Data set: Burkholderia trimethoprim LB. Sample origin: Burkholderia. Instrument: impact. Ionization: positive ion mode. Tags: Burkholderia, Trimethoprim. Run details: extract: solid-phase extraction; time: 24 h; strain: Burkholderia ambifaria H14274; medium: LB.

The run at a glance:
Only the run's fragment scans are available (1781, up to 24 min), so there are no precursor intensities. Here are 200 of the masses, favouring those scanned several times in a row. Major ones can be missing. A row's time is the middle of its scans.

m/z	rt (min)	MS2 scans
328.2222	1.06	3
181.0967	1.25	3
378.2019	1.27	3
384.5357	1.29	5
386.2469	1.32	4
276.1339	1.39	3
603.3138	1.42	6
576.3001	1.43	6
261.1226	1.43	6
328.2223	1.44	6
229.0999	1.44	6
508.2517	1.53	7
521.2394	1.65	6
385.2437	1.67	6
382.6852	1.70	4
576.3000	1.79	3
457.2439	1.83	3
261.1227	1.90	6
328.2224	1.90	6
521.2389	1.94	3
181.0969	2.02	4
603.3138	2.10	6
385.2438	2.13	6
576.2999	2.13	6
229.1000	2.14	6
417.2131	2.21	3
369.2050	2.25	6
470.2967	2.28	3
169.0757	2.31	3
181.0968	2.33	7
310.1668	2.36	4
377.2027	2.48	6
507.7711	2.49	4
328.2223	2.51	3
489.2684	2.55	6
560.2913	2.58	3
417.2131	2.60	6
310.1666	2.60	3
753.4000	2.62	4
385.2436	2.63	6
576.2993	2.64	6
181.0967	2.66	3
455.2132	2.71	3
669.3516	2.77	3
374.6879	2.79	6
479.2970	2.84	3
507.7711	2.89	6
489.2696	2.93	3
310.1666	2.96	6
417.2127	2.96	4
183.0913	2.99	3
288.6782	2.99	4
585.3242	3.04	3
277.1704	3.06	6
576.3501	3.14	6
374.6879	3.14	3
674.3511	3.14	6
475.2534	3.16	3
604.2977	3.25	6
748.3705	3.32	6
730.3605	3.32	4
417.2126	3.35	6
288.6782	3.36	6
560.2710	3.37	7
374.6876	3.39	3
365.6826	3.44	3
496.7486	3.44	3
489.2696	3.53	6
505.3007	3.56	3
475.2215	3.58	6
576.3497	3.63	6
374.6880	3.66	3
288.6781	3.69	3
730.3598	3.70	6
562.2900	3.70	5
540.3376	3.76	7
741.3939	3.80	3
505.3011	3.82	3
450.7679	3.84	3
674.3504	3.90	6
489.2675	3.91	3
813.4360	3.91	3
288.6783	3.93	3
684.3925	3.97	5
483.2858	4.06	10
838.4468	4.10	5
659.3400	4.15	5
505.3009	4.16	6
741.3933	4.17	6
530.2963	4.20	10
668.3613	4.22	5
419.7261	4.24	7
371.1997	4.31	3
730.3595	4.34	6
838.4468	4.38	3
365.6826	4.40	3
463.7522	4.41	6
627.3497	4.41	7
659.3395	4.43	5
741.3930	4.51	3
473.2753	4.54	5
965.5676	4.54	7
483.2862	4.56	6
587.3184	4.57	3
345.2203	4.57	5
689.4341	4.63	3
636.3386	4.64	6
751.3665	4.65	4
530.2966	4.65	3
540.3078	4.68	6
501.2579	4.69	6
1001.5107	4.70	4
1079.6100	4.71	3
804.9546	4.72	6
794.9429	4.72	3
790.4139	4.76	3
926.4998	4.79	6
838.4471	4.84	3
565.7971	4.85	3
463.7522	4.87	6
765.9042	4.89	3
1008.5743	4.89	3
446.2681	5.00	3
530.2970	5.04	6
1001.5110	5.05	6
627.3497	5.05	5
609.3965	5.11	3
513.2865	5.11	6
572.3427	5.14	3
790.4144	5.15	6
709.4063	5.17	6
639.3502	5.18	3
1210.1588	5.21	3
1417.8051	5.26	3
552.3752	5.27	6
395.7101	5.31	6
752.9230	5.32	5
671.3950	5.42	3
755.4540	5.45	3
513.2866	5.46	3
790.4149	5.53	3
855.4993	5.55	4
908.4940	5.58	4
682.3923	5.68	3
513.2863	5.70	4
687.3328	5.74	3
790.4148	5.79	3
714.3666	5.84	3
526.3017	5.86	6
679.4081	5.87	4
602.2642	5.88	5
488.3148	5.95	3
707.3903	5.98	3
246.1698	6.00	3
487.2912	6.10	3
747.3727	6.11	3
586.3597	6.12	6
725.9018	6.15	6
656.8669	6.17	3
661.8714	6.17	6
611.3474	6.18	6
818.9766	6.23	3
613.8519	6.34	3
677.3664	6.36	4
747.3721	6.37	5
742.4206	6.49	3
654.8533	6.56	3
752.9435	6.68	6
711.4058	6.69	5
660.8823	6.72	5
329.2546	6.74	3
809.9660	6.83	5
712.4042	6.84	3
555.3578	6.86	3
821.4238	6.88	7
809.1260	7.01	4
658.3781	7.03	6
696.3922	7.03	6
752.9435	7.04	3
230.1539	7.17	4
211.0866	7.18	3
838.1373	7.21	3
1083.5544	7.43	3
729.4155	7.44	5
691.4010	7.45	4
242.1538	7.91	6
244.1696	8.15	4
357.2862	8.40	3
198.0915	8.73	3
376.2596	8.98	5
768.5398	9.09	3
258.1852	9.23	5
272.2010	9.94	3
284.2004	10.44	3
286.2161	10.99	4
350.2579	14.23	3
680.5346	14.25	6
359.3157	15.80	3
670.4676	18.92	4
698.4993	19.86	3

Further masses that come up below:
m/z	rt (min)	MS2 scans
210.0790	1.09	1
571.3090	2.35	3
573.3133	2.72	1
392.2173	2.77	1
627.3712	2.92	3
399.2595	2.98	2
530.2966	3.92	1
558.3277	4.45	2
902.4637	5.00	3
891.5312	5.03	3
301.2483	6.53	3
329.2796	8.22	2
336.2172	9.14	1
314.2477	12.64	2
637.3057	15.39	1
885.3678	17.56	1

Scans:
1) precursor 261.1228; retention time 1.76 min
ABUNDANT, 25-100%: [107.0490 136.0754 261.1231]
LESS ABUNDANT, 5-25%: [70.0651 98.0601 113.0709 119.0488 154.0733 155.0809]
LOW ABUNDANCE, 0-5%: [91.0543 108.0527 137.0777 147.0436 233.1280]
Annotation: Neutral formula C14H16N2O3 ([M+H]+); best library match cyclo(tyrosyl-prolyl), SMILES O=C1C(Cc2ccc(O)cc2)N=C(O)C2CCCN12. (Organic acids and derivatives > Carboxylic acids and derivatives).
Assigned peaks:
  70.0651 C4H8N+ pyrrolinium (proline/pyrrolidine immonium)
  91.0543 C7H7+ benzyl/tropylium
  98.0601 C5H8NO+ loss of C9H9NO2
  107.0490 C7H7O+ hydroxybenzyl
  113.0709 C5H9N2O+ loss of C9H8O2
  119.0488 C8H7O+ loss of C6H10N2O2
  136.0754 C8H10NO+ tyrosine immonium
  147.0436 C9H7O2+ loss of C5H10N2O
  154.0733 C7H10N2O2+•
  155.0809 C7H11N2O2+ loss of C7H6O
  233.1280 C13H17N2O2+ loss of CO
  261.1231 C14H17N2O3+ (precursor)

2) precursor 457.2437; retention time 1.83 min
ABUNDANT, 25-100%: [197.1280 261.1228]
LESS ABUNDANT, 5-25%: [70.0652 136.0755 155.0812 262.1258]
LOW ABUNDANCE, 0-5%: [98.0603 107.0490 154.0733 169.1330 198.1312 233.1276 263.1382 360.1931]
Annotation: [M+H]+ of C24H32N4O5; a weak lead is Mabetailiamide, CC(C)C1NC(=O)C2CCCN2C(=O)C(Cc2ccc(O)cc2)NC(=O)C2CCCN2C1=O or something close to it. Likely class: Carboxylic acids and derivatives.
Assigned peaks:
  70.0652 C4H8N+
  107.0490 C7H7O+
  136.0755 C8H10NO+
  155.0812 C7H11N2O2+
  197.1280 C10H17N2O2+
  261.1228 C14H17N2O3+ loss of C10H16N2O2
  263.1382 C14H19N2O3+ loss of C10H14N2O2

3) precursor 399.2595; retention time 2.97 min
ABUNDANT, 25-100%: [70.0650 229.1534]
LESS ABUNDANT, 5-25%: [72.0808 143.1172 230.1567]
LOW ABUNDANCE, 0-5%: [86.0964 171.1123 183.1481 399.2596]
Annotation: [M+H]+ of C19H34N4O5; a weak lead is CCC(C)C(NC(=O)C1CCCN1C(=O)C(NC(=O)C(C)N)C(C)C)C(=O)O or something close to it.
Assigned peaks:
  70.0650 C4H8N+
  72.0808 C4H10N+
  143.1172 C7H15N2O+
  399.2596 C19H35N4O5+ (precursor)
Ranked candidates for C19H34N4O5 [M+H]+:
  CCC(C)C(NC(=O)C1CCCN1C(=O)C(NC(=O)C(C)N)C(C)C)C(=O)O: 0.36
  CC(C)CC(NC(=O)C1CCCN1C(=O)C(NC(=O)C(C)N)C(C)C)C(=O)O (in silico): 0.03
  something else: 0.61

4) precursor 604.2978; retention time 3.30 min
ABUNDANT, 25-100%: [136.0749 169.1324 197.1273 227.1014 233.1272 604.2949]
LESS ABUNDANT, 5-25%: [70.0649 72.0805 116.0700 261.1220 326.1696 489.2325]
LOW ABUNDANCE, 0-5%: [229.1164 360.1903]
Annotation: [M+H]+ of C29H41N5O9; probably beta-casochemotide-1, CC(C)C(NC(=O)C1CCCN1C(=O)C(N)Cc1ccc(O)cc1)C(=O)NC(CCC(=O)O)C(=O)N1CCCC1C(=O)O or a near isomer. Likely class: Polypeptides.
Assigned peaks:
  70.0649 C4H8N+
  72.0805 C4H10N+
  116.0700 C5H10NO2+
  136.0749 C8H10NO+
  169.1324 C9H17N2O+
  197.1273 C10H17N2O2+
  227.1014 C10H15N2O4+
  229.1164 C8H15N5O3+•
  233.1272 C13H17N2O2+
  326.1696 C15H24N3O5+
  360.1903 C19H26N3O4+
  489.2325 C24H33N4O7+ loss of C5H9NO2
  604.2949 C29H42N5O9+ (precursor)

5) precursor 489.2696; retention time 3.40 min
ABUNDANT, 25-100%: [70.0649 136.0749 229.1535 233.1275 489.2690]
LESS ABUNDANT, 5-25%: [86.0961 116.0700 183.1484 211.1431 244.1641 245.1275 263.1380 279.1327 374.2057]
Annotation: [M+H]+ of C25H36N4O6; a weak lead is CC(C)CC(N)C(=O)N1CCCC1C(=O)NC(Cc1ccc(O)cc1)C(=O)N1CCCC1C(=O)O or something close to it. Likely class: Polypeptides.
Assigned peaks:
  70.0649 C4H8N+
  86.0961 C5H12N+
  116.0700 C5H10NO2+
  136.0749 C8H10NO+
  211.1431 C11H19N2O2+
  233.1275 C13H17N2O2+
  244.1641 C11H22N3O3+
  245.1275 C14H17N2O2+
  263.1380 C14H19N2O3+
  279.1327 C14H19N2O4+
  374.2057 C20H28N3O4+ loss of C5H9NO2
  489.2690 C25H37N4O6+ (precursor)
Ranked candidates for C25H36N4O6 [M+H]+:
  CC(C)CC(N)C(=O)N1CCCC1C(=O)NC(Cc1ccc(O)cc1)C(=O)N1CCCC1C(=O)O: 0.11
  something else: 0.89

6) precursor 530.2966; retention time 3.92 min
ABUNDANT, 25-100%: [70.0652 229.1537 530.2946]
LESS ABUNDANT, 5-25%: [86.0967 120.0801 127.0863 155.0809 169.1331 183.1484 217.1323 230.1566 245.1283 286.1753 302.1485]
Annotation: [M+H]+ of C27H39N5O6; a weak lead is CCC(C)C(NC(=O)C1CCCN1C(=O)CNC(=O)C1CCCN1C(=O)C(N)Cc1ccccc1)C(=O)O or something close to it. Likely class: Polypeptides.
Assigned peaks:
  70.0652 C4H8N+
  86.0967 C5H12N+
  120.0801 C8H10N+
  127.0863 C6H11N2O+
  155.0809 C7H11N2O2+
  169.1331 C9H17N2O+
  217.1323 C13H17N2O+
  245.1283 C14H17N2O2+
  286.1753 C13H24N3O4+
  302.1485 C16H20N3O3+
  530.2946 C27H40N5O6+ (precursor)
Ranked candidates for C27H39N5O6 [M+H]+:
  CCC(C)C(NC(=O)C1CCCN1C(=O)CNC(=O)C1CCCN1C(=O)C(N)Cc1ccccc1)C(=O)O: 0.26
  CC(C)CC(NC(=O)C1CCCN1C(=O)CNC(=O)C1CCCN1C(=O)C(N)Cc1ccccc1)C(=O)O (in silico): 0.06
  something else: 0.68

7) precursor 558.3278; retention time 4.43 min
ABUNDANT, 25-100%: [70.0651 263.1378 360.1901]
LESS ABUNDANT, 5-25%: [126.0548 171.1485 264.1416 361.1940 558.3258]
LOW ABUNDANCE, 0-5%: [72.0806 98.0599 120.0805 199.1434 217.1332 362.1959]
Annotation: [M+H]+ of C29H43N5O6; probably CC(C)C(N)C(=O)NC(C(=O)N1CCCC1C(=O)N1CCCC1C(=O)NC(Cc1ccccc1)C(=O)O)C(C)C or a near isomer. Likely class: Polypeptides.
Assigned peaks:
  70.0651 C4H8N+
  126.0548 C6H8NO2+
  171.1485 C9H19N2O+
  263.1378 C14H19N2O3+
  360.1901 C19H26N3O4+ loss of C10H18N2O2
  558.3258 C29H44N5O6+ (precursor)

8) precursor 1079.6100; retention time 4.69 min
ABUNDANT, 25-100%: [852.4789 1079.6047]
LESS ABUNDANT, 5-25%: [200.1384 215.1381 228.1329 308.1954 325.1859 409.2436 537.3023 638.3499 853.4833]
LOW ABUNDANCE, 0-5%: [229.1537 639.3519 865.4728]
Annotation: [M+H]+ of C49H82N12O15; a weak lead is CCC(C)C(NC(=O)C(N)CC(N)=O)C(=O)N1CCCC1C(=O)N1CCCC1C(=O)NC(CC(C)C)C(=O)NC(C(=O)NC(CCC(N)=O)C(=O)NC(C(=O)N1CCCC1C(=O)NC(C(=O)O)C(C)C)C(C)O)C(C)O or something close to it. Likely class: Polypeptides.
Assigned peaks:
  200.1384 C9H18N3O2+
  215.1381 C10H19N2O3+
  1079.6047 C49H83N12O15+ (precursor)
Ranked candidates for C49H82N12O15 [M+H]+:
  CCC(C)C(NC(=O)C(N)CC(N)=O)C(=O)N1CCCC1C(=O)N1CCCC1C(=O)NC(CC(C)C)C(=O)NC(C(=O)NC(CCC(N)=O)C(=O)NC(C(=O)N1CCCC1C(=O)NC(C(=O)O)C(C)C)C(C)O)C(C)O: 0.23
  something else: 0.77

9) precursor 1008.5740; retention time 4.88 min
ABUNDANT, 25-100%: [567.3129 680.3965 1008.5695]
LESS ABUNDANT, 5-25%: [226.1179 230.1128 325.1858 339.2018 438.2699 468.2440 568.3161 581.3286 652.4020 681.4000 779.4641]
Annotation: [M+H]+ of C46H77N11O14; a weak lead is CCC(C)C(NC(=O)C(CCC(=O)O)NC(=O)C(CC(C)C)NC(=O)C(CCC(N)=O)NC(=O)C1CCCN1C(=O)C(N)C(C)C)C(=O)NC(C(=O)N1CCCC1C(=O)NC(CC(N)=O)C(=O)O)C(C)C or something close to it.
Assigned peaks:
  226.1179 C10H16N3O3+
  230.1128 C9H16N3O4+
  1008.5695 C46H78N11O14+ (precursor)
Ranked candidates for C46H77N11O14 [M+H]+:
  CCC(C)C(NC(=O)C(CCC(=O)O)NC(=O)C(CC(C)C)NC(=O)C(CCC(N)=O)NC(=O)C1CCCN1C(=O)C(N)C(C)C)C(=O)NC(C(=O)N1CCCC1C(=O)NC(CC(N)=O)C(=O)O)C(C)C: 0.26
  something else: 0.74

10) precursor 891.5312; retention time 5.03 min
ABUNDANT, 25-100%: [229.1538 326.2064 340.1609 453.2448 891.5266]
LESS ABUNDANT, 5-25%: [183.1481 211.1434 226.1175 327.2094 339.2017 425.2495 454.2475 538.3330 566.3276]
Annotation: [M+H]+ of C42H70N10O11; a weak lead is CCC(C)C(NC(=O)C(CC(N)=O)NC(=O)C(CCC(N)=O)NC(=O)C1CCCN1C(=O)C(N)CC(C)C)C(=O)N1CCCC1C(=O)N1CCCC1C(=O)NC(CC(C)C)C(=O)O or something close to it.
Assigned peaks:
  211.1434 C11H19N2O2+
  226.1175 C10H16N3O3+
  326.2064 C16H28N3O4+
  891.5266 C42H71N10O11+ (precursor)
Ranked candidates for C42H70N10O11 [M+H]+:
  CCC(C)C(NC(=O)C(CC(N)=O)NC(=O)C(CCC(N)=O)NC(=O)C1CCCN1C(=O)C(N)CC(C)C)C(=O)N1CCCC1C(=O)N1CCCC1C(=O)NC(CC(C)C)C(=O)O: 0.14
  something else: 0.86

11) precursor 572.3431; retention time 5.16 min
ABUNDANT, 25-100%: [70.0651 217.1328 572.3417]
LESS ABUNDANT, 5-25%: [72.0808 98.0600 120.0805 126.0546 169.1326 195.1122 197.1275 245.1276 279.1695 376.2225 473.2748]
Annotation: [M+H]+ of C30H45N5O6; a weak lead is CC(C)CC(NC(=O)C(Cc1ccccc1)NC(=O)C1CCCN1C(=O)C1CCCN1C(=O)C(N)C(C)C)C(=O)O or something close to it. Likely class: Polypeptides.
Assigned peaks:
  70.0651 C4H8N+
  72.0808 C4H10N+
  98.0600 C5H8NO+
  120.0805 C8H10N+
  126.0546 C6H8NO2+
  169.1326 C9H17N2O+
  195.1122 C10H15N2O2+
  197.1275 C10H17N2O2+
  217.1328 C13H17N2O+
  245.1276 C14H17N2O2+
  279.1695 C15H23N2O3+
  376.2225 C20H30N3O4+ loss of C10H16N2O2
  473.2748 C25H37N4O5+ loss of C5H9NO
  572.3417 C30H46N5O6+ (precursor)

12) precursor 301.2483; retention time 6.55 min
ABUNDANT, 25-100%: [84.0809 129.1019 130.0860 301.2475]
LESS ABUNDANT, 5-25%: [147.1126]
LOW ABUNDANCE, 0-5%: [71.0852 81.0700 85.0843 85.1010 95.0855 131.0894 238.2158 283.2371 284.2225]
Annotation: [M+H]+ of C16H32N2O3; best candidate, uncertain: Lys-C10:0, CCCCCCCCCC(=O)NC(CCCCN)C(=O)O. Likely class: Carboxylic acids and derivatives.
Assigned peaks:
  84.0809 C5H10N+
  95.0855 C7H11+
  129.1019 C6H13N2O+ loss of C10H20O2
  130.0860 C6H12NO2+ loss of C10H21NO
  147.1126 C6H15N2O2+ loss of C10H18O
  283.2371 C16H31N2O2+ loss of H2O
  301.2475 C16H33N2O3+ (precursor)
Ranked candidates for C16H32N2O3 [M+H]+:
  Lys-C10:0, CCCCCCCCCC(=O)NC(CCCCN)C(=O)O: 0.66
  something else: 0.34

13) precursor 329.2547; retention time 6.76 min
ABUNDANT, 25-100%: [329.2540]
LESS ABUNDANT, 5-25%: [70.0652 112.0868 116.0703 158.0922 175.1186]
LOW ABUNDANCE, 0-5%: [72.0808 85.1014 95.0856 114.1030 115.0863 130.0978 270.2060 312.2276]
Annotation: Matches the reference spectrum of C10:0 N-Acyl Arginine. Formula C16H32N4O3, ion [M+H]+, structure CCCCCCCCCC(=O)NC(CCCN=C(N)N)C(=O)O.
Assigned peaks:
  70.0652 C4H8N+
  72.0808 C4H10N+
  85.1014 C6H13+
  95.0856 C7H11+
  112.0868 C5H10N3+
  114.1030 C5H12N3+
  115.0863 C5H11N2O+
  116.0703 C5H10NO2+
  130.0978 C5H12N3O+ loss of C11H21NO2
  158.0922 C6H12N3O2+ loss of C10H21NO
  175.1186 C6H15N4O2+ loss of C10H18O
  270.2060 C15H28NO3+ loss of CH5N3
  312.2276 C16H30N3O3+ loss of NH3
  329.2540 C16H33N4O3+ (precursor)

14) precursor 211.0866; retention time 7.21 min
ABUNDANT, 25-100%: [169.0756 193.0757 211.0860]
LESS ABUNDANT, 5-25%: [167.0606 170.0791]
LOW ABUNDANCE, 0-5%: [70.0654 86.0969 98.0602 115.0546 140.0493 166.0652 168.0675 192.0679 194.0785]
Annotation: [M+H]+ of 1-acetyl beta carboline (C13H10N2O); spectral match. CC(=O)c1nccc2c1[nH]c1ccccc12. Compound class: Alkaloids and derivatives > Harmala alkaloids.
Assigned peaks:
  166.0652 C12H8N+ loss of CH3NO
  167.0606 C11H7N2+ loss of C2H4O
  169.0756 C11H9N2+ loss of C2H2O
  193.0757 C13H9N2+ loss of H2O
  211.0860 C13H11N2O+ (precursor)

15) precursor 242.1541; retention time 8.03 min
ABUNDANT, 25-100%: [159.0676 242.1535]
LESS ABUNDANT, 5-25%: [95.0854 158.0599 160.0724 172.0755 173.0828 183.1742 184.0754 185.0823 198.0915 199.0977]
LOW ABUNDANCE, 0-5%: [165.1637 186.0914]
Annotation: Putatively 2-(hept-2-en-1-yl)quinolin-4(1H)-one (C16H19NO, [M+H]+): CCCCC=CCc1cc(=O)c2ccccc2[nH]1. Class: Organoheterocyclic compounds / Quinolines and derivatives.
Assigned peaks:
  158.0599 C10H8NO+ loss of C6H12
  159.0676 C10H9NO+•
  172.0755 C11H10NO+ loss of C5H10
  173.0828 C11H11NO+•
  184.0754 C12H10NO+ loss of C4H10
  186.0914 C12H12NO+ loss of C4H8
  198.0915 C13H12NO+ loss of C3H8
  242.1535 C16H20NO+ (precursor)

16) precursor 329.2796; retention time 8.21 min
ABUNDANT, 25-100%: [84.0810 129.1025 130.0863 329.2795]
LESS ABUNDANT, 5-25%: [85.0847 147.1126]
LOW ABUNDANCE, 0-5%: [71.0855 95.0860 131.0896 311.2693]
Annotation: [M+H]+ of C18H36N2O3; a weak lead is Lauroyl Lysine, CCCCCCCCCCCC(=O)NCCCCC(N)C(=O)O or something close to it. Likely class: Carboxylic acids and derivatives.
Assigned peaks:
  84.0810 C5H10N+
  129.1025 C6H13N2O+
  130.0863 C6H12NO2+ loss of C12H25NO
  147.1126 C6H15N2O2+ loss of C12H22O
  329.2795 C18H37N2O3+ (precursor)

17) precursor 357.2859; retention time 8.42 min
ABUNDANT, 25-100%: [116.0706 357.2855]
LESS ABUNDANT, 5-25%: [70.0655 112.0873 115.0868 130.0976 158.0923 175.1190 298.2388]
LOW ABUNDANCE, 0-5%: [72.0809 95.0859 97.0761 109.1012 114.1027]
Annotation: [M+H]+, C18H36N4O3, CCCCCCCCCCCC(=O)NC(CCCN=C(N)N)C(=O)O, Arg-C12:0 [level 2] Chain, branch and double-bond positions are not determined. Compound class: Organic acids and derivatives > Carboxylic acids and derivatives.
Assigned peaks:
  70.0655 C4H8N+
  72.0809 C4H10N+
  95.0859 C7H11+
  97.0761 C5H9N2+
  109.1012 C8H13+
  112.0873 C5H10N3+
  114.1027 C5H12N3+
  115.0868 C5H11N2O+
  116.0706 C5H10NO2+
  130.0976 C5H12N3O+
  158.0923 C6H12N3O2+ loss of C12H25NO
  175.1190 C6H15N4O2+ loss of C12H22O
  298.2388 C17H32NO3+ loss of CH5N3
  357.2855 C18H37N4O3+ (precursor)

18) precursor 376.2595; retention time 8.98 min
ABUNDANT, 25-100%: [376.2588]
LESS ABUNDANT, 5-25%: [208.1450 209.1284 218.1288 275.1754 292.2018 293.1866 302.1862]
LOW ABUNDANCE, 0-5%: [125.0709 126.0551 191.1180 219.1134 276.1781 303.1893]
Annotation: Likely CC(C)(C)C(=O)Nc1cc(NC(=O)C(C)(C)C)cc(NC(=O)C(C)(C)C)c1 (C21H33N3O3, [M+H]+). Likely class: Benzene and substituted derivatives.
Assigned peaks:
  125.0709 C6H9N2O+
  126.0551 C6H8NO2+
  191.1180 C11H15N2O+ loss of C10H19NO2
  208.1450 C11H18N3O+ loss of C10H16O2
  209.1284 C11H17N2O2+ loss of C10H17NO
  218.1288 C12H16N3O+ loss of C9H18O2
  219.1134 C12H15N2O2+ loss of C9H19NO
  275.1754 C16H23N2O2+ loss of C5H11NO
  292.2018 C16H26N3O2+ loss of C5H8O
  293.1866 C16H25N2O3+ loss of C5H9N
  302.1862 C17H24N3O2+ loss of C4H10O
  376.2588 C21H34N3O3+ (precursor)
Ranked candidates for C21H33N3O3 [M+H]+:
  CC(C)(C)C(=O)Nc1cc(NC(=O)C(C)(C)C)cc(NC(=O)C(C)(C)C)c1: 0.71
  something else: 0.29

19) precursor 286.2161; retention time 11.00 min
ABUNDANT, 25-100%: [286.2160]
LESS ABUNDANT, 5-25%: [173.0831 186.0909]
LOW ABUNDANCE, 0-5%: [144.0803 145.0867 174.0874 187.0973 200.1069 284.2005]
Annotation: Likely HMNQ, CCCCCCCCCc1[nH]c2ccccc2c(=O)c1C (C19H27NO, [M+H]+). Likely class: Quinolines and derivatives.
Assigned peaks:
  144.0803 C10H10N+ loss of C9H18O
  173.0831 C11H11NO+•
  186.0909 C12H12NO+ loss of C7H16
  200.1069 C13H14NO+ loss of C6H14
  286.2160 C19H28NO+ (precursor)
Ranked candidates for C19H27NO [M+H]+:
  HMNQ, CCCCCCCCCc1[nH]c2ccccc2c(=O)c1C: 0.81
  something else: 0.19

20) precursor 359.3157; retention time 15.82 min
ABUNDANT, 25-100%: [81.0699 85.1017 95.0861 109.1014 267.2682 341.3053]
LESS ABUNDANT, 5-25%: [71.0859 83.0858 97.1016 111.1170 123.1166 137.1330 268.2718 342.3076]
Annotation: Level 3: C21H42O4 | [M+H]+ | MG 18:0 or isomer. The spectrum gives chain length, not branching or attachment site. Belongs to monoacylglycerol.
Assigned peaks:
  71.0859 C5H11+
  81.0699 C6H9+
  83.0858 C6H11+
  85.1017 C6H13+
  95.0861 C7H11+
  97.1016 C7H13+
  109.1014 C8H13+
  111.1170 C8H15+
  123.1166 C9H15+
  137.1330 C10H17+
  267.2682 C18H35O+ loss of C3H8O3
  341.3053 C21H41O3+ loss of H2O

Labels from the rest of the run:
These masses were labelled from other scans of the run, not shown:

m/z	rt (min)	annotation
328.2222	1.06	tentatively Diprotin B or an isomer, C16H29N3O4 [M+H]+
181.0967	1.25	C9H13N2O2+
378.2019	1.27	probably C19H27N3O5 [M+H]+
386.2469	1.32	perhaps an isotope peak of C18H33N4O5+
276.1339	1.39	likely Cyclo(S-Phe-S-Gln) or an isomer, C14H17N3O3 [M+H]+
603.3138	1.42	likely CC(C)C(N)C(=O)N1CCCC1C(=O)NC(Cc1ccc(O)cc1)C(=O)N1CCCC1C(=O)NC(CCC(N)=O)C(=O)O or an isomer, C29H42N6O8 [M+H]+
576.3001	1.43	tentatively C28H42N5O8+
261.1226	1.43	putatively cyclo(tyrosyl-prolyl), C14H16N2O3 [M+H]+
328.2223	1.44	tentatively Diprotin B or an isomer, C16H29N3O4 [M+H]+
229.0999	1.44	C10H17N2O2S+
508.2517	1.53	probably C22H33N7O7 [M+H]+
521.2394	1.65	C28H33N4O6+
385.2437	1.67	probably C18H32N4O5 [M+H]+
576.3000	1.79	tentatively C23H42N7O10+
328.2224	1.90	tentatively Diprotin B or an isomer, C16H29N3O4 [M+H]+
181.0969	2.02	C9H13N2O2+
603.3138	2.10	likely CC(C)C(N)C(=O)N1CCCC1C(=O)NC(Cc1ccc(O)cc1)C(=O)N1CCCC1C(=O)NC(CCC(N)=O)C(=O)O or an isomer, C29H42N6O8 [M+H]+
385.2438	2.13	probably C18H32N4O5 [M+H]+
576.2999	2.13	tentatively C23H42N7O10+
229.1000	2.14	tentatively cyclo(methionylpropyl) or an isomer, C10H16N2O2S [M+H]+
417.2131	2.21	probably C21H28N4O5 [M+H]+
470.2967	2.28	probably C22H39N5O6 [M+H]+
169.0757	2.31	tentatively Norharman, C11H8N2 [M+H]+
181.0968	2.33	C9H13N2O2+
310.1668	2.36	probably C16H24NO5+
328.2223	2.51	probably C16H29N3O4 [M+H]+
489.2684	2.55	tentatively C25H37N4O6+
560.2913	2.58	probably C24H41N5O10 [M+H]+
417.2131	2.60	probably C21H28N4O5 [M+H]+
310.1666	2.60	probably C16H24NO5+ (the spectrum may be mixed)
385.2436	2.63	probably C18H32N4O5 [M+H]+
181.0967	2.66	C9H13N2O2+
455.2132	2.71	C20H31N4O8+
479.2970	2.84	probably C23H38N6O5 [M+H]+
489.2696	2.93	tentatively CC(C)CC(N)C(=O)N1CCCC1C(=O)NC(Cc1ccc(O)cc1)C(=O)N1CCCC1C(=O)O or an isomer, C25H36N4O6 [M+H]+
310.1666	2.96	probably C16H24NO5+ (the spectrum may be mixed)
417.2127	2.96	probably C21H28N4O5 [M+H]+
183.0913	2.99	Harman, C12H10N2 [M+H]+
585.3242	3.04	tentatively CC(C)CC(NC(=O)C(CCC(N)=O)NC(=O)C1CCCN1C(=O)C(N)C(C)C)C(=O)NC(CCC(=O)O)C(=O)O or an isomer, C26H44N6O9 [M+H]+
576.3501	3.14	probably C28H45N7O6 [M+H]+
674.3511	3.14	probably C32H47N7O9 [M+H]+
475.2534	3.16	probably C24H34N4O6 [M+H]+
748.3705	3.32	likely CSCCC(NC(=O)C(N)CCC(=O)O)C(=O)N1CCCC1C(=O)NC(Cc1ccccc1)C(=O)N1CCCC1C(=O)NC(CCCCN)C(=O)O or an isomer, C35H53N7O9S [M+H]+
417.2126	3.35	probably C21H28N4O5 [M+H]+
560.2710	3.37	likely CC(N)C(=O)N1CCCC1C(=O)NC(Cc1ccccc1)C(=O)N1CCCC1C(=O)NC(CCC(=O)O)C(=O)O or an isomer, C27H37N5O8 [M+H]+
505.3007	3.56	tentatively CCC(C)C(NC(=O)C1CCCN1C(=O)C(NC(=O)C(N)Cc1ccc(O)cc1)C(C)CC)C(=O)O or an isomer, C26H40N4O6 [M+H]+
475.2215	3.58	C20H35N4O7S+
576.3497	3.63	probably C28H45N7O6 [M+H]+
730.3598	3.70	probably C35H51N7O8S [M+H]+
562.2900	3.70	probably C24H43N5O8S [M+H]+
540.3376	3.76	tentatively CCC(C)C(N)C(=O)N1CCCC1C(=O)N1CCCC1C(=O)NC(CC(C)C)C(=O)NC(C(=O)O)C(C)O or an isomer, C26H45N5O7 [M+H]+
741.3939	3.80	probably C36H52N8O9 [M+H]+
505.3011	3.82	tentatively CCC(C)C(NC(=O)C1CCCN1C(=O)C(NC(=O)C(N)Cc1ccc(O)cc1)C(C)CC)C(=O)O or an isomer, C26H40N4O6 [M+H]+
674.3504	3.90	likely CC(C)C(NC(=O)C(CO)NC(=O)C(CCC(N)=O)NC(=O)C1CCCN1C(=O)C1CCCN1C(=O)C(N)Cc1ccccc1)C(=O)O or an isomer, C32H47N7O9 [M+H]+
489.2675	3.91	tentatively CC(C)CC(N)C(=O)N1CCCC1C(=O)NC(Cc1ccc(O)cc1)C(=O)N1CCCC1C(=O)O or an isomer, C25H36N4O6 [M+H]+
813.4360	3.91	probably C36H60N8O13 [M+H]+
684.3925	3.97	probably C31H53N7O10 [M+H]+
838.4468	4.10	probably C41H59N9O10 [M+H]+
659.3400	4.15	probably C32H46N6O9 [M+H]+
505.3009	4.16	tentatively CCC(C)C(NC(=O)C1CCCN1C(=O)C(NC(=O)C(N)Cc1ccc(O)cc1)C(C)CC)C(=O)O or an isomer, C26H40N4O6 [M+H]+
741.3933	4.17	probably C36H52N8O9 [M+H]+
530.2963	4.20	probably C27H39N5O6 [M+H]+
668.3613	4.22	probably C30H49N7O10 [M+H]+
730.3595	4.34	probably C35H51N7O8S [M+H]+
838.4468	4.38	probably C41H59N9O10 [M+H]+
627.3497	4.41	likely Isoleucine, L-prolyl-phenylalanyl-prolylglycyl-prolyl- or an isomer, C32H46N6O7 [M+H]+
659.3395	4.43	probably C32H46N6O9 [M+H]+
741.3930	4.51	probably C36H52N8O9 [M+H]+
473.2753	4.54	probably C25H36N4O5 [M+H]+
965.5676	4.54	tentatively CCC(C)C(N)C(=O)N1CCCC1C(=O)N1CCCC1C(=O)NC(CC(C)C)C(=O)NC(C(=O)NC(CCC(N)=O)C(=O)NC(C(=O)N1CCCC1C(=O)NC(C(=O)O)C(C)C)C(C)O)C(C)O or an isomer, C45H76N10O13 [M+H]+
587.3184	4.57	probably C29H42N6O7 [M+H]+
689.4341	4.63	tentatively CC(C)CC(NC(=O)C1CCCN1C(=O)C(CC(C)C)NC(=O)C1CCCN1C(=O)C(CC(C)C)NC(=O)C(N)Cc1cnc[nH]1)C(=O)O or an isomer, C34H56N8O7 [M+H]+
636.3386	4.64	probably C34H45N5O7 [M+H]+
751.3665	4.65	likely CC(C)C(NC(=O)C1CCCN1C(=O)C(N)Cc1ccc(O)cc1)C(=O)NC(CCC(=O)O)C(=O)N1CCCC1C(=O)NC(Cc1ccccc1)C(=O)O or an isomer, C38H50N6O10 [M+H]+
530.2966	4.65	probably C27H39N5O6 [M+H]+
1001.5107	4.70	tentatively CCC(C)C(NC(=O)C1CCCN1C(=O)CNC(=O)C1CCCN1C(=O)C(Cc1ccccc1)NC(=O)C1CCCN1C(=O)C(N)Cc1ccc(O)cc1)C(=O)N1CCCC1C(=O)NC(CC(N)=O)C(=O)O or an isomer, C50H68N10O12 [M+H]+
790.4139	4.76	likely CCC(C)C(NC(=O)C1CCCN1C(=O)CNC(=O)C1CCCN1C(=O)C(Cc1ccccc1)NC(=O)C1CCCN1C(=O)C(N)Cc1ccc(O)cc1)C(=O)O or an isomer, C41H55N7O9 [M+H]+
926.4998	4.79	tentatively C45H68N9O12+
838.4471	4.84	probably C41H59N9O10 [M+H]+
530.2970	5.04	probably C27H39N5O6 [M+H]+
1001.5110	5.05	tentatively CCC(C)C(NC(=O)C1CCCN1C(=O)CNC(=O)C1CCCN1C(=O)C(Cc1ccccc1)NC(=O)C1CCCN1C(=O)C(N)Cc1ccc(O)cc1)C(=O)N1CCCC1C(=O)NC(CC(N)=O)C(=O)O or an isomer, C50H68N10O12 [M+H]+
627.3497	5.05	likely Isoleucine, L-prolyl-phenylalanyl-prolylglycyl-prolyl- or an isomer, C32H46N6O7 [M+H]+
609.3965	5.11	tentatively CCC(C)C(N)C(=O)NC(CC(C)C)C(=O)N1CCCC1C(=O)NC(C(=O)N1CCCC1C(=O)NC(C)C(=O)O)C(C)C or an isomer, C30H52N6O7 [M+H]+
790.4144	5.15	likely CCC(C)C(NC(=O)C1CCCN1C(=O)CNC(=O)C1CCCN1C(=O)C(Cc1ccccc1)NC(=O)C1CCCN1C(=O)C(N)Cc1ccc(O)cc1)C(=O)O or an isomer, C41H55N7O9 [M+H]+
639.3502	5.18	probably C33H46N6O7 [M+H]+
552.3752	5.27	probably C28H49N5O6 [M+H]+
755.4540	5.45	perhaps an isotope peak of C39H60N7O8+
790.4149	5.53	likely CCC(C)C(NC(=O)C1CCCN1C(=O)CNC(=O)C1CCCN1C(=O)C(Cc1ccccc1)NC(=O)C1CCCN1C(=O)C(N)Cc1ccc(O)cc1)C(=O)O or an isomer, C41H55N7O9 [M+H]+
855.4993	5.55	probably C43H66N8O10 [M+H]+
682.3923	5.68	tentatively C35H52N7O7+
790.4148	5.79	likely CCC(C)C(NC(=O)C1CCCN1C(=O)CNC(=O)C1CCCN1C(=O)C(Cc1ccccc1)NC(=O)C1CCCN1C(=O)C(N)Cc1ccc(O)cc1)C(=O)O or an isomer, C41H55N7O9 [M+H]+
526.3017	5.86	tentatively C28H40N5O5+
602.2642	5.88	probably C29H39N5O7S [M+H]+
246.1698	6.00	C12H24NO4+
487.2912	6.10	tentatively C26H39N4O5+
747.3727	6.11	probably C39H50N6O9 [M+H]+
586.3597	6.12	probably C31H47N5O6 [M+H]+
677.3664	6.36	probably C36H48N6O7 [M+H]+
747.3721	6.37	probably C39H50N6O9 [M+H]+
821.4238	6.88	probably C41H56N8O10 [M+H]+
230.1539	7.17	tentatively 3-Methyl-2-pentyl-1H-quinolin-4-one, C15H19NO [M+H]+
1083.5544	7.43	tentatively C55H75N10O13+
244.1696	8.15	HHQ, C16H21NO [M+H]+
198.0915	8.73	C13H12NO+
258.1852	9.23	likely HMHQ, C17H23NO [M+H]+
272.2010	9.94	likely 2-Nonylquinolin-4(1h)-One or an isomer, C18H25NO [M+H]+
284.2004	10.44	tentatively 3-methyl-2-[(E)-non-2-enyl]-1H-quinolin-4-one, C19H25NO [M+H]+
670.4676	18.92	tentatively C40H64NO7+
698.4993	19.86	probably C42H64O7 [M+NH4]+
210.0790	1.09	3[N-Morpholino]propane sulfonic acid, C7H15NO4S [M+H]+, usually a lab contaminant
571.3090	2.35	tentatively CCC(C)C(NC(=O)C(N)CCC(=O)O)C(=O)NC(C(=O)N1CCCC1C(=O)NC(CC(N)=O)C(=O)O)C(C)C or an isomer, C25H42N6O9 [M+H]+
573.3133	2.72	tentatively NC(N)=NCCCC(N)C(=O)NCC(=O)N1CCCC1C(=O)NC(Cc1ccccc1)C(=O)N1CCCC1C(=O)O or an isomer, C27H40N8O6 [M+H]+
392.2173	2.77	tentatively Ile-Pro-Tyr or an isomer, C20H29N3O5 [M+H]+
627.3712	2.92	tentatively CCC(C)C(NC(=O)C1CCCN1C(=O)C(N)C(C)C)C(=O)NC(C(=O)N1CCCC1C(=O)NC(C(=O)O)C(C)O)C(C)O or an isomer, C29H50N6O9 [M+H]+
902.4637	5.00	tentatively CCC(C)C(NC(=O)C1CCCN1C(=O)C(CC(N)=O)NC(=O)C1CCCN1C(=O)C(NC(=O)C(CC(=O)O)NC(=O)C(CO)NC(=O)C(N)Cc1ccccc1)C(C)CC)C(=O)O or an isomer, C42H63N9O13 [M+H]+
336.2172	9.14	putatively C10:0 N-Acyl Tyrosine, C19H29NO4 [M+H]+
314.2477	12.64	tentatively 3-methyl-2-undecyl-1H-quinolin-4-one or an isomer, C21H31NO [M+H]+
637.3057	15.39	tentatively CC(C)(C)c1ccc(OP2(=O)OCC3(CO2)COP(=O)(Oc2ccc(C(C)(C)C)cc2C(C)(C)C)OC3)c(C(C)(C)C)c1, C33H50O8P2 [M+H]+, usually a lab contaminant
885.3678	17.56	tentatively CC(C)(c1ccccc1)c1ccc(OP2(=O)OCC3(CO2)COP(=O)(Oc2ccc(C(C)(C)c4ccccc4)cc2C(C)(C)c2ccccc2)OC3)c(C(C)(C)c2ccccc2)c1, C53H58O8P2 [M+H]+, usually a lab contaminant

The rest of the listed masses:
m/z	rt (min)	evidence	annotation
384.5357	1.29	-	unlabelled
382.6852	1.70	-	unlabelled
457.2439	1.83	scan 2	tentatively Mabetailiamide or an isomer, C24H32N4O5 [M+H]+
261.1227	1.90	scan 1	putatively cyclo(tyrosyl-prolyl), C14H16N2O3 [M+H]+
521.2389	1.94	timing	probably [2M+H]+ of the molecule that gives 261.1227 (putatively cyclo(tyrosyl-prolyl))
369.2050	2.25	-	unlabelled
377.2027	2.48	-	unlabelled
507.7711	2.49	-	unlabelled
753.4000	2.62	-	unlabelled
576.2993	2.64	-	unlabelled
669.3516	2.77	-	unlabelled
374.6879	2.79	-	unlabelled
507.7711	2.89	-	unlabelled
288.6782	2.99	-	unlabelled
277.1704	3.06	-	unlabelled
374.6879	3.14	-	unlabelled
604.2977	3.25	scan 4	likely beta-casochemotide-1 or an isomer, C29H41N5O9 [M+H]+
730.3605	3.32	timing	probably [M+H-H2O]+ of the molecule that gives 748.3705 (C35H53N7O9S)
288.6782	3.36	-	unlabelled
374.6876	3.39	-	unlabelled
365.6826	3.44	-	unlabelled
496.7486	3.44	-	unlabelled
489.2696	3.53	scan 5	tentatively CC(C)CC(N)C(=O)N1CCCC1C(=O)NC(Cc1ccc(O)cc1)C(=O)N1CCCC1C(=O)O or an isomer, C25H36N4O6 [M+H]+
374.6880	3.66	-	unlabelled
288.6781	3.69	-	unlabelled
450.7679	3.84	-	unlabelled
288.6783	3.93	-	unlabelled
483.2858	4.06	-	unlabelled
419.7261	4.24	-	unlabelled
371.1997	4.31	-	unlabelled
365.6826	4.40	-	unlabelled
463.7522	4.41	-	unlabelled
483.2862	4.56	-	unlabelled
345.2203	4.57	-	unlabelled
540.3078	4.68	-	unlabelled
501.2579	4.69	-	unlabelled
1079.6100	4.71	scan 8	tentatively CCC(C)C(NC(=O)C(N)CC(N)=O)C(=O)N1CCCC1C(=O)N1CCCC1C(=O)NC(CC(C)C)C(=O)NC(C(=O)NC(CCC(N)=O)C(=O)NC(C(=O)N1CCCC1C(=O)NC(C(=O)O)C(C)C)C(C)O)C(C)O or an isomer, C49H82N12O15 [M+H]+
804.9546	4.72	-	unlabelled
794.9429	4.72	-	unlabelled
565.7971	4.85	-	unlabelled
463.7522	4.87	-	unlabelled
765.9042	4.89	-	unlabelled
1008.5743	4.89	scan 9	tentatively CCC(C)C(NC(=O)C(CCC(=O)O)NC(=O)C(CC(C)C)NC(=O)C(CCC(N)=O)NC(=O)C1CCCN1C(=O)C(N)C(C)C)C(=O)NC(C(=O)N1CCCC1C(=O)NC(CC(N)=O)C(=O)O)C(C)C or an isomer, C46H77N11O14 [M+H]+
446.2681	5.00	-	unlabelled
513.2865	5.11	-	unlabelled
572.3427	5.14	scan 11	tentatively CC(C)CC(NC(=O)C(Cc1ccccc1)NC(=O)C1CCCN1C(=O)C1CCCN1C(=O)C(N)C(C)C)C(=O)O or an isomer, C30H45N5O6 [M+H]+
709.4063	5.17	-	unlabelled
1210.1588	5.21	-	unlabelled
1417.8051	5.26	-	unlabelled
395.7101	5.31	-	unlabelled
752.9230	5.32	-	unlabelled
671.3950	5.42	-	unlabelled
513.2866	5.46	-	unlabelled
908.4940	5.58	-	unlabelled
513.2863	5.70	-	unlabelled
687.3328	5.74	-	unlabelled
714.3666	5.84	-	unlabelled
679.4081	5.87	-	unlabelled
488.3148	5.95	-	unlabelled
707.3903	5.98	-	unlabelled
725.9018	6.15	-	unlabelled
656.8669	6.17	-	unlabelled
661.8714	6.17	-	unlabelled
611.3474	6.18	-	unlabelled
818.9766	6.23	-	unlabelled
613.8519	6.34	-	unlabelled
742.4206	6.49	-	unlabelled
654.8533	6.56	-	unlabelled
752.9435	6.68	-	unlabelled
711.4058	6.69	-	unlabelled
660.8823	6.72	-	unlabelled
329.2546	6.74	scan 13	putatively C10:0 N-Acyl Arginine, C16H32N4O3 [M+H]+
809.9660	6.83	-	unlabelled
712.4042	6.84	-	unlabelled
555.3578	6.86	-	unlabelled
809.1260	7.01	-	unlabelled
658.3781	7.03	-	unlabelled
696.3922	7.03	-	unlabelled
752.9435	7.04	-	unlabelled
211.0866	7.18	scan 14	putatively 1-acetyl beta carboline, C13H10N2O [M+H]+
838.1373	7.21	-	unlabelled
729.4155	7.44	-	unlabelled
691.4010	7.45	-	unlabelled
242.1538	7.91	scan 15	putatively 2-(hept-2-en-1-yl)quinolin-4(1H)-one, C16H19NO [M+H]+
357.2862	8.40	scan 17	putatively Arg-C12:0 or an isomer, C18H36N4O3 [M+H]+
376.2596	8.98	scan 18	likely CC(C)(C)C(=O)Nc1cc(NC(=O)C(C)(C)C)cc(NC(=O)C(C)(C)C)c1, C21H33N3O3 [M+H]+, usually a lab contaminant
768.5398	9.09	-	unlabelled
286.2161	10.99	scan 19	likely HMNQ, C19H27NO [M+H]+
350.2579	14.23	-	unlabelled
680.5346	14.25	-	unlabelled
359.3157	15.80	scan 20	tentatively MG 18:0 or an isomer, C21H42O4 [M+H]+
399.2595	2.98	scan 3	tentatively CCC(C)C(NC(=O)C1CCCN1C(=O)C(NC(=O)C(C)N)C(C)C)C(=O)O or an isomer, C19H34N4O5 [M+H]+
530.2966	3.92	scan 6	tentatively CCC(C)C(NC(=O)C1CCCN1C(=O)CNC(=O)C1CCCN1C(=O)C(N)Cc1ccccc1)C(=O)O or an isomer, C27H39N5O6 [M+H]+
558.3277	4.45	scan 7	likely CC(C)C(N)C(=O)NC(C(=O)N1CCCC1C(=O)N1CCCC1C(=O)NC(Cc1ccccc1)C(=O)O)C(C)C or an isomer, C29H43N5O6 [M+H]+
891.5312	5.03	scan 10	tentatively CCC(C)C(NC(=O)C(CC(N)=O)NC(=O)C(CCC(N)=O)NC(=O)C1CCCN1C(=O)C(N)CC(C)C)C(=O)N1CCCC1C(=O)N1CCCC1C(=O)NC(CC(C)C)C(=O)O or an isomer, C42H70N10O11 [M+H]+
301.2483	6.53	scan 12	tentatively Lys-C10:0, C16H32N2O3 [M+H]+
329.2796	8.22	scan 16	tentatively Lauroyl Lysine or an isomer, C18H36N2O3 [M+H]+

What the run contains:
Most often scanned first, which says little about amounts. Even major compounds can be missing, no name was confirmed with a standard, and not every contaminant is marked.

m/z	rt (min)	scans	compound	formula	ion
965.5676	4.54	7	tentatively CCC(C)C(N)C(=O)N1CCCC1C(=O)N1CCCC1C(=O)NC(CC(C)C)C(=O)NC(C(=O)NC(CCC(N)=O)C(=O)NC(C(=O)N1CCCC1C(=O)NC(C(=O)O)C(C)C)C(C)O)C(C)O or an isomer	C45H76N10O13	[M+H]+
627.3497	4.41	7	likely Isoleucine, L-prolyl-phenylalanyl-prolylglycyl-prolyl- or an isomer	C32H46N6O7	[M+H]+
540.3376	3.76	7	tentatively CCC(C)C(N)C(=O)N1CCCC1C(=O)N1CCCC1C(=O)NC(CC(C)C)C(=O)NC(C(=O)O)C(C)O or an isomer	C26H45N5O7	[M+H]+
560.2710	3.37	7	likely CC(N)C(=O)N1CCCC1C(=O)NC(Cc1ccccc1)C(=O)N1CCCC1C(=O)NC(CCC(=O)O)C(=O)O or an isomer	C27H37N5O8	[M+H]+
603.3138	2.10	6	likely CC(C)C(N)C(=O)N1CCCC1C(=O)NC(Cc1ccc(O)cc1)C(=O)N1CCCC1C(=O)NC(CCC(N)=O)C(=O)O or an isomer	C29H42N6O8	[M+H]+
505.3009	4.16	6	tentatively CCC(C)C(NC(=O)C1CCCN1C(=O)C(NC(=O)C(N)Cc1ccc(O)cc1)C(C)CC)C(=O)O or an isomer	C26H40N4O6	[M+H]+
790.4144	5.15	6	likely CCC(C)C(NC(=O)C1CCCN1C(=O)CNC(=O)C1CCCN1C(=O)C(Cc1ccccc1)NC(=O)C1CCCN1C(=O)C(N)Cc1ccc(O)cc1)C(=O)O or an isomer	C41H55N7O9	[M+H]+
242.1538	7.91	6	putatively 2-(hept-2-en-1-yl)quinolin-4(1H)-one	C16H19NO	[M+H]+
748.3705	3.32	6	likely CSCCC(NC(=O)C(N)CCC(=O)O)C(=O)N1CCCC1C(=O)NC(Cc1ccccc1)C(=O)N1CCCC1C(=O)NC(CCCCN)C(=O)O or an isomer	C35H53N7O9S	[M+H]+
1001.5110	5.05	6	tentatively CCC(C)C(NC(=O)C1CCCN1C(=O)CNC(=O)C1CCCN1C(=O)C(Cc1ccccc1)NC(=O)C1CCCN1C(=O)C(N)Cc1ccc(O)cc1)C(=O)N1CCCC1C(=O)NC(CC(N)=O)C(=O)O or an isomer	C50H68N10O12	[M+H]+
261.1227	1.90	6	putatively cyclo(tyrosyl-prolyl)	C14H16N2O3	[M+H]+
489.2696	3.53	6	tentatively CC(C)CC(N)C(=O)N1CCCC1C(=O)NC(Cc1ccc(O)cc1)C(=O)N1CCCC1C(=O)O or an isomer	C25H36N4O6	[M+H]+
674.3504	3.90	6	likely CC(C)C(NC(=O)C(CO)NC(=O)C(CCC(N)=O)NC(=O)C1CCCN1C(=O)C1CCCN1C(=O)C(N)Cc1ccccc1)C(=O)O or an isomer	C32H47N7O9	[M+H]+
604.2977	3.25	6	likely beta-casochemotide-1 or an isomer	C29H41N5O9	[M+H]+
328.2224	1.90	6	tentatively Diprotin B or an isomer	C16H29N3O4	[M+H]+
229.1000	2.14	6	tentatively cyclo(methionylpropyl) or an isomer	C10H16N2O2S	[M+H]+
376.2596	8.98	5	likely CC(C)(C)C(=O)Nc1cc(NC(=O)C(C)(C)C)cc(NC(=O)C(C)(C)C)c1, usually a lab contaminant	C21H33N3O3	[M+H]+
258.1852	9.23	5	likely HMHQ	C17H23NO	[M+H]+
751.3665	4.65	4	likely CC(C)C(NC(=O)C1CCCN1C(=O)C(N)Cc1ccc(O)cc1)C(=O)NC(CCC(=O)O)C(=O)N1CCCC1C(=O)NC(Cc1ccccc1)C(=O)O or an isomer	C38H50N6O10	[M+H]+
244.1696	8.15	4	HHQ	C16H21NO	[M+H]+
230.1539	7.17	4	tentatively 3-Methyl-2-pentyl-1H-quinolin-4-one	C15H19NO	[M+H]+
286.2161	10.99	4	likely HMNQ	C19H27NO	[M+H]+
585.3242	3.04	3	tentatively CC(C)CC(NC(=O)C(CCC(N)=O)NC(=O)C1CCCN1C(=O)C(N)C(C)C)C(=O)NC(CCC(=O)O)C(=O)O or an isomer	C26H44N6O9	[M+H]+
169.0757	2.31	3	tentatively Norharman	C11H8N2	[M+H]+
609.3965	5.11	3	tentatively CCC(C)C(N)C(=O)NC(CC(C)C)C(=O)N1CCCC1C(=O)NC(C(=O)N1CCCC1C(=O)NC(C)C(=O)O)C(C)C or an isomer	C30H52N6O7	[M+H]+
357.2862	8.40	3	putatively Arg-C12:0 or an isomer	C18H36N4O3	[M+H]+
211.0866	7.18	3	putatively 1-acetyl beta carboline	C13H10N2O	[M+H]+
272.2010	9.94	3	likely 2-Nonylquinolin-4(1h)-One or an isomer	C18H25NO	[M+H]+
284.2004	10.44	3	tentatively 3-methyl-2-[(E)-non-2-enyl]-1H-quinolin-4-one	C19H25NO	[M+H]+
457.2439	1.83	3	tentatively Mabetailiamide or an isomer	C24H32N4O5	[M+H]+
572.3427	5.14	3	tentatively CC(C)CC(NC(=O)C(Cc1ccccc1)NC(=O)C1CCCN1C(=O)C1CCCN1C(=O)C(N)C(C)C)C(=O)O or an isomer	C30H45N5O6	[M+H]+
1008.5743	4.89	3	tentatively CCC(C)C(NC(=O)C(CCC(=O)O)NC(=O)C(CC(C)C)NC(=O)C(CCC(N)=O)NC(=O)C1CCCN1C(=O)C(N)C(C)C)C(=O)NC(C(=O)N1CCCC1C(=O)NC(CC(N)=O)C(=O)O)C(C)C or an isomer	C46H77N11O14	[M+H]+
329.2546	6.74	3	putatively C10:0 N-Acyl Arginine	C16H32N4O3	[M+H]+
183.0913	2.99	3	Harman	C12H10N2	[M+H]+
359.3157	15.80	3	tentatively MG 18:0 or an isomer	C21H42O4	[M+H]+
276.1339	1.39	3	likely Cyclo(S-Phe-S-Gln) or an isomer	C14H17N3O3	[M+H]+
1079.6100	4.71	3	tentatively CCC(C)C(NC(=O)C(N)CC(N)=O)C(=O)N1CCCC1C(=O)N1CCCC1C(=O)NC(CC(C)C)C(=O)NC(C(=O)NC(CCC(N)=O)C(=O)NC(C(=O)N1CCCC1C(=O)NC(C(=O)O)C(C)C)C(C)O)C(C)O or an isomer	C49H82N12O15	[M+H]+
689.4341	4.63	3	tentatively CC(C)CC(NC(=O)C1CCCN1C(=O)C(CC(C)C)NC(=O)C1CCCN1C(=O)C(CC(C)C)NC(=O)C(N)Cc1cnc[nH]1)C(=O)O or an isomer	C34H56N8O7	[M+H]+
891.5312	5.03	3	tentatively CCC(C)C(NC(=O)C(CC(N)=O)NC(=O)C(CCC(N)=O)NC(=O)C1CCCN1C(=O)C(N)CC(C)C)C(=O)N1CCCC1C(=O)N1CCCC1C(=O)NC(CC(C)C)C(=O)O or an isomer	C42H70N10O11	[M+H]+
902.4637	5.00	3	tentatively CCC(C)C(NC(=O)C1CCCN1C(=O)C(CC(N)=O)NC(=O)C1CCCN1C(=O)C(NC(=O)C(CC(=O)O)NC(=O)C(CO)NC(=O)C(N)Cc1ccccc1)C(C)CC)C(=O)O or an isomer	C42H63N9O13	[M+H]+
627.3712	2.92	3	tentatively CCC(C)C(NC(=O)C1CCCN1C(=O)C(N)C(C)C)C(=O)NC(C(=O)N1CCCC1C(=O)NC(C(=O)O)C(C)O)C(C)O or an isomer	C29H50N6O9	[M+H]+
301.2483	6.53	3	tentatively Lys-C10:0	C16H32N2O3	[M+H]+
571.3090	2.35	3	tentatively CCC(C)C(NC(=O)C(N)CCC(=O)O)C(=O)NC(C(=O)N1CCCC1C(=O)NC(CC(N)=O)C(=O)O)C(C)C or an isomer	C25H42N6O9	[M+H]+
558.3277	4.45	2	likely CC(C)C(N)C(=O)NC(C(=O)N1CCCC1C(=O)N1CCCC1C(=O)NC(Cc1ccccc1)C(=O)O)C(C)C or an isomer	C29H43N5O6	[M+H]+
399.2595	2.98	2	tentatively CCC(C)C(NC(=O)C1CCCN1C(=O)C(NC(=O)C(C)N)C(C)C)C(=O)O or an isomer	C19H34N4O5	[M+H]+
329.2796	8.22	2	tentatively Lauroyl Lysine or an isomer	C18H36N2O3	[M+H]+
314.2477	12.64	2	tentatively 3-methyl-2-undecyl-1H-quinolin-4-one or an isomer	C21H31NO	[M+H]+
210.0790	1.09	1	3[N-Morpholino]propane sulfonic acid, usually a lab contaminant	C7H15NO4S	[M+H]+
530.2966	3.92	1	tentatively CCC(C)C(NC(=O)C1CCCN1C(=O)CNC(=O)C1CCCN1C(=O)C(N)Cc1ccccc1)C(=O)O or an isomer	C27H39N5O6	[M+H]+
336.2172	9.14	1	putatively C10:0 N-Acyl Tyrosine	C19H29NO4	[M+H]+
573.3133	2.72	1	tentatively NC(N)=NCCCC(N)C(=O)NCC(=O)N1CCCC1C(=O)NC(Cc1ccccc1)C(=O)N1CCCC1C(=O)O or an isomer	C27H40N8O6	[M+H]+
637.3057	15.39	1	tentatively CC(C)(C)c1ccc(OP2(=O)OCC3(CO2)COP(=O)(Oc2ccc(C(C)(C)C)cc2C(C)(C)C)OC3)c(C(C)(C)C)c1, usually a lab contaminant	C33H50O8P2	[M+H]+
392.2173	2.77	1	tentatively Ile-Pro-Tyr or an isomer	C20H29N3O5	[M+H]+
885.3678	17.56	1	tentatively CC(C)(c1ccccc1)c1ccc(OP2(=O)OCC3(CO2)COP(=O)(Oc2ccc(C(C)(C)c4ccccc4)cc2C(C)(C)c2ccccc2)OC3)c(C(C)(C)c2ccccc2)c1, usually a lab contaminant	C53H58O8P2	[M+H]+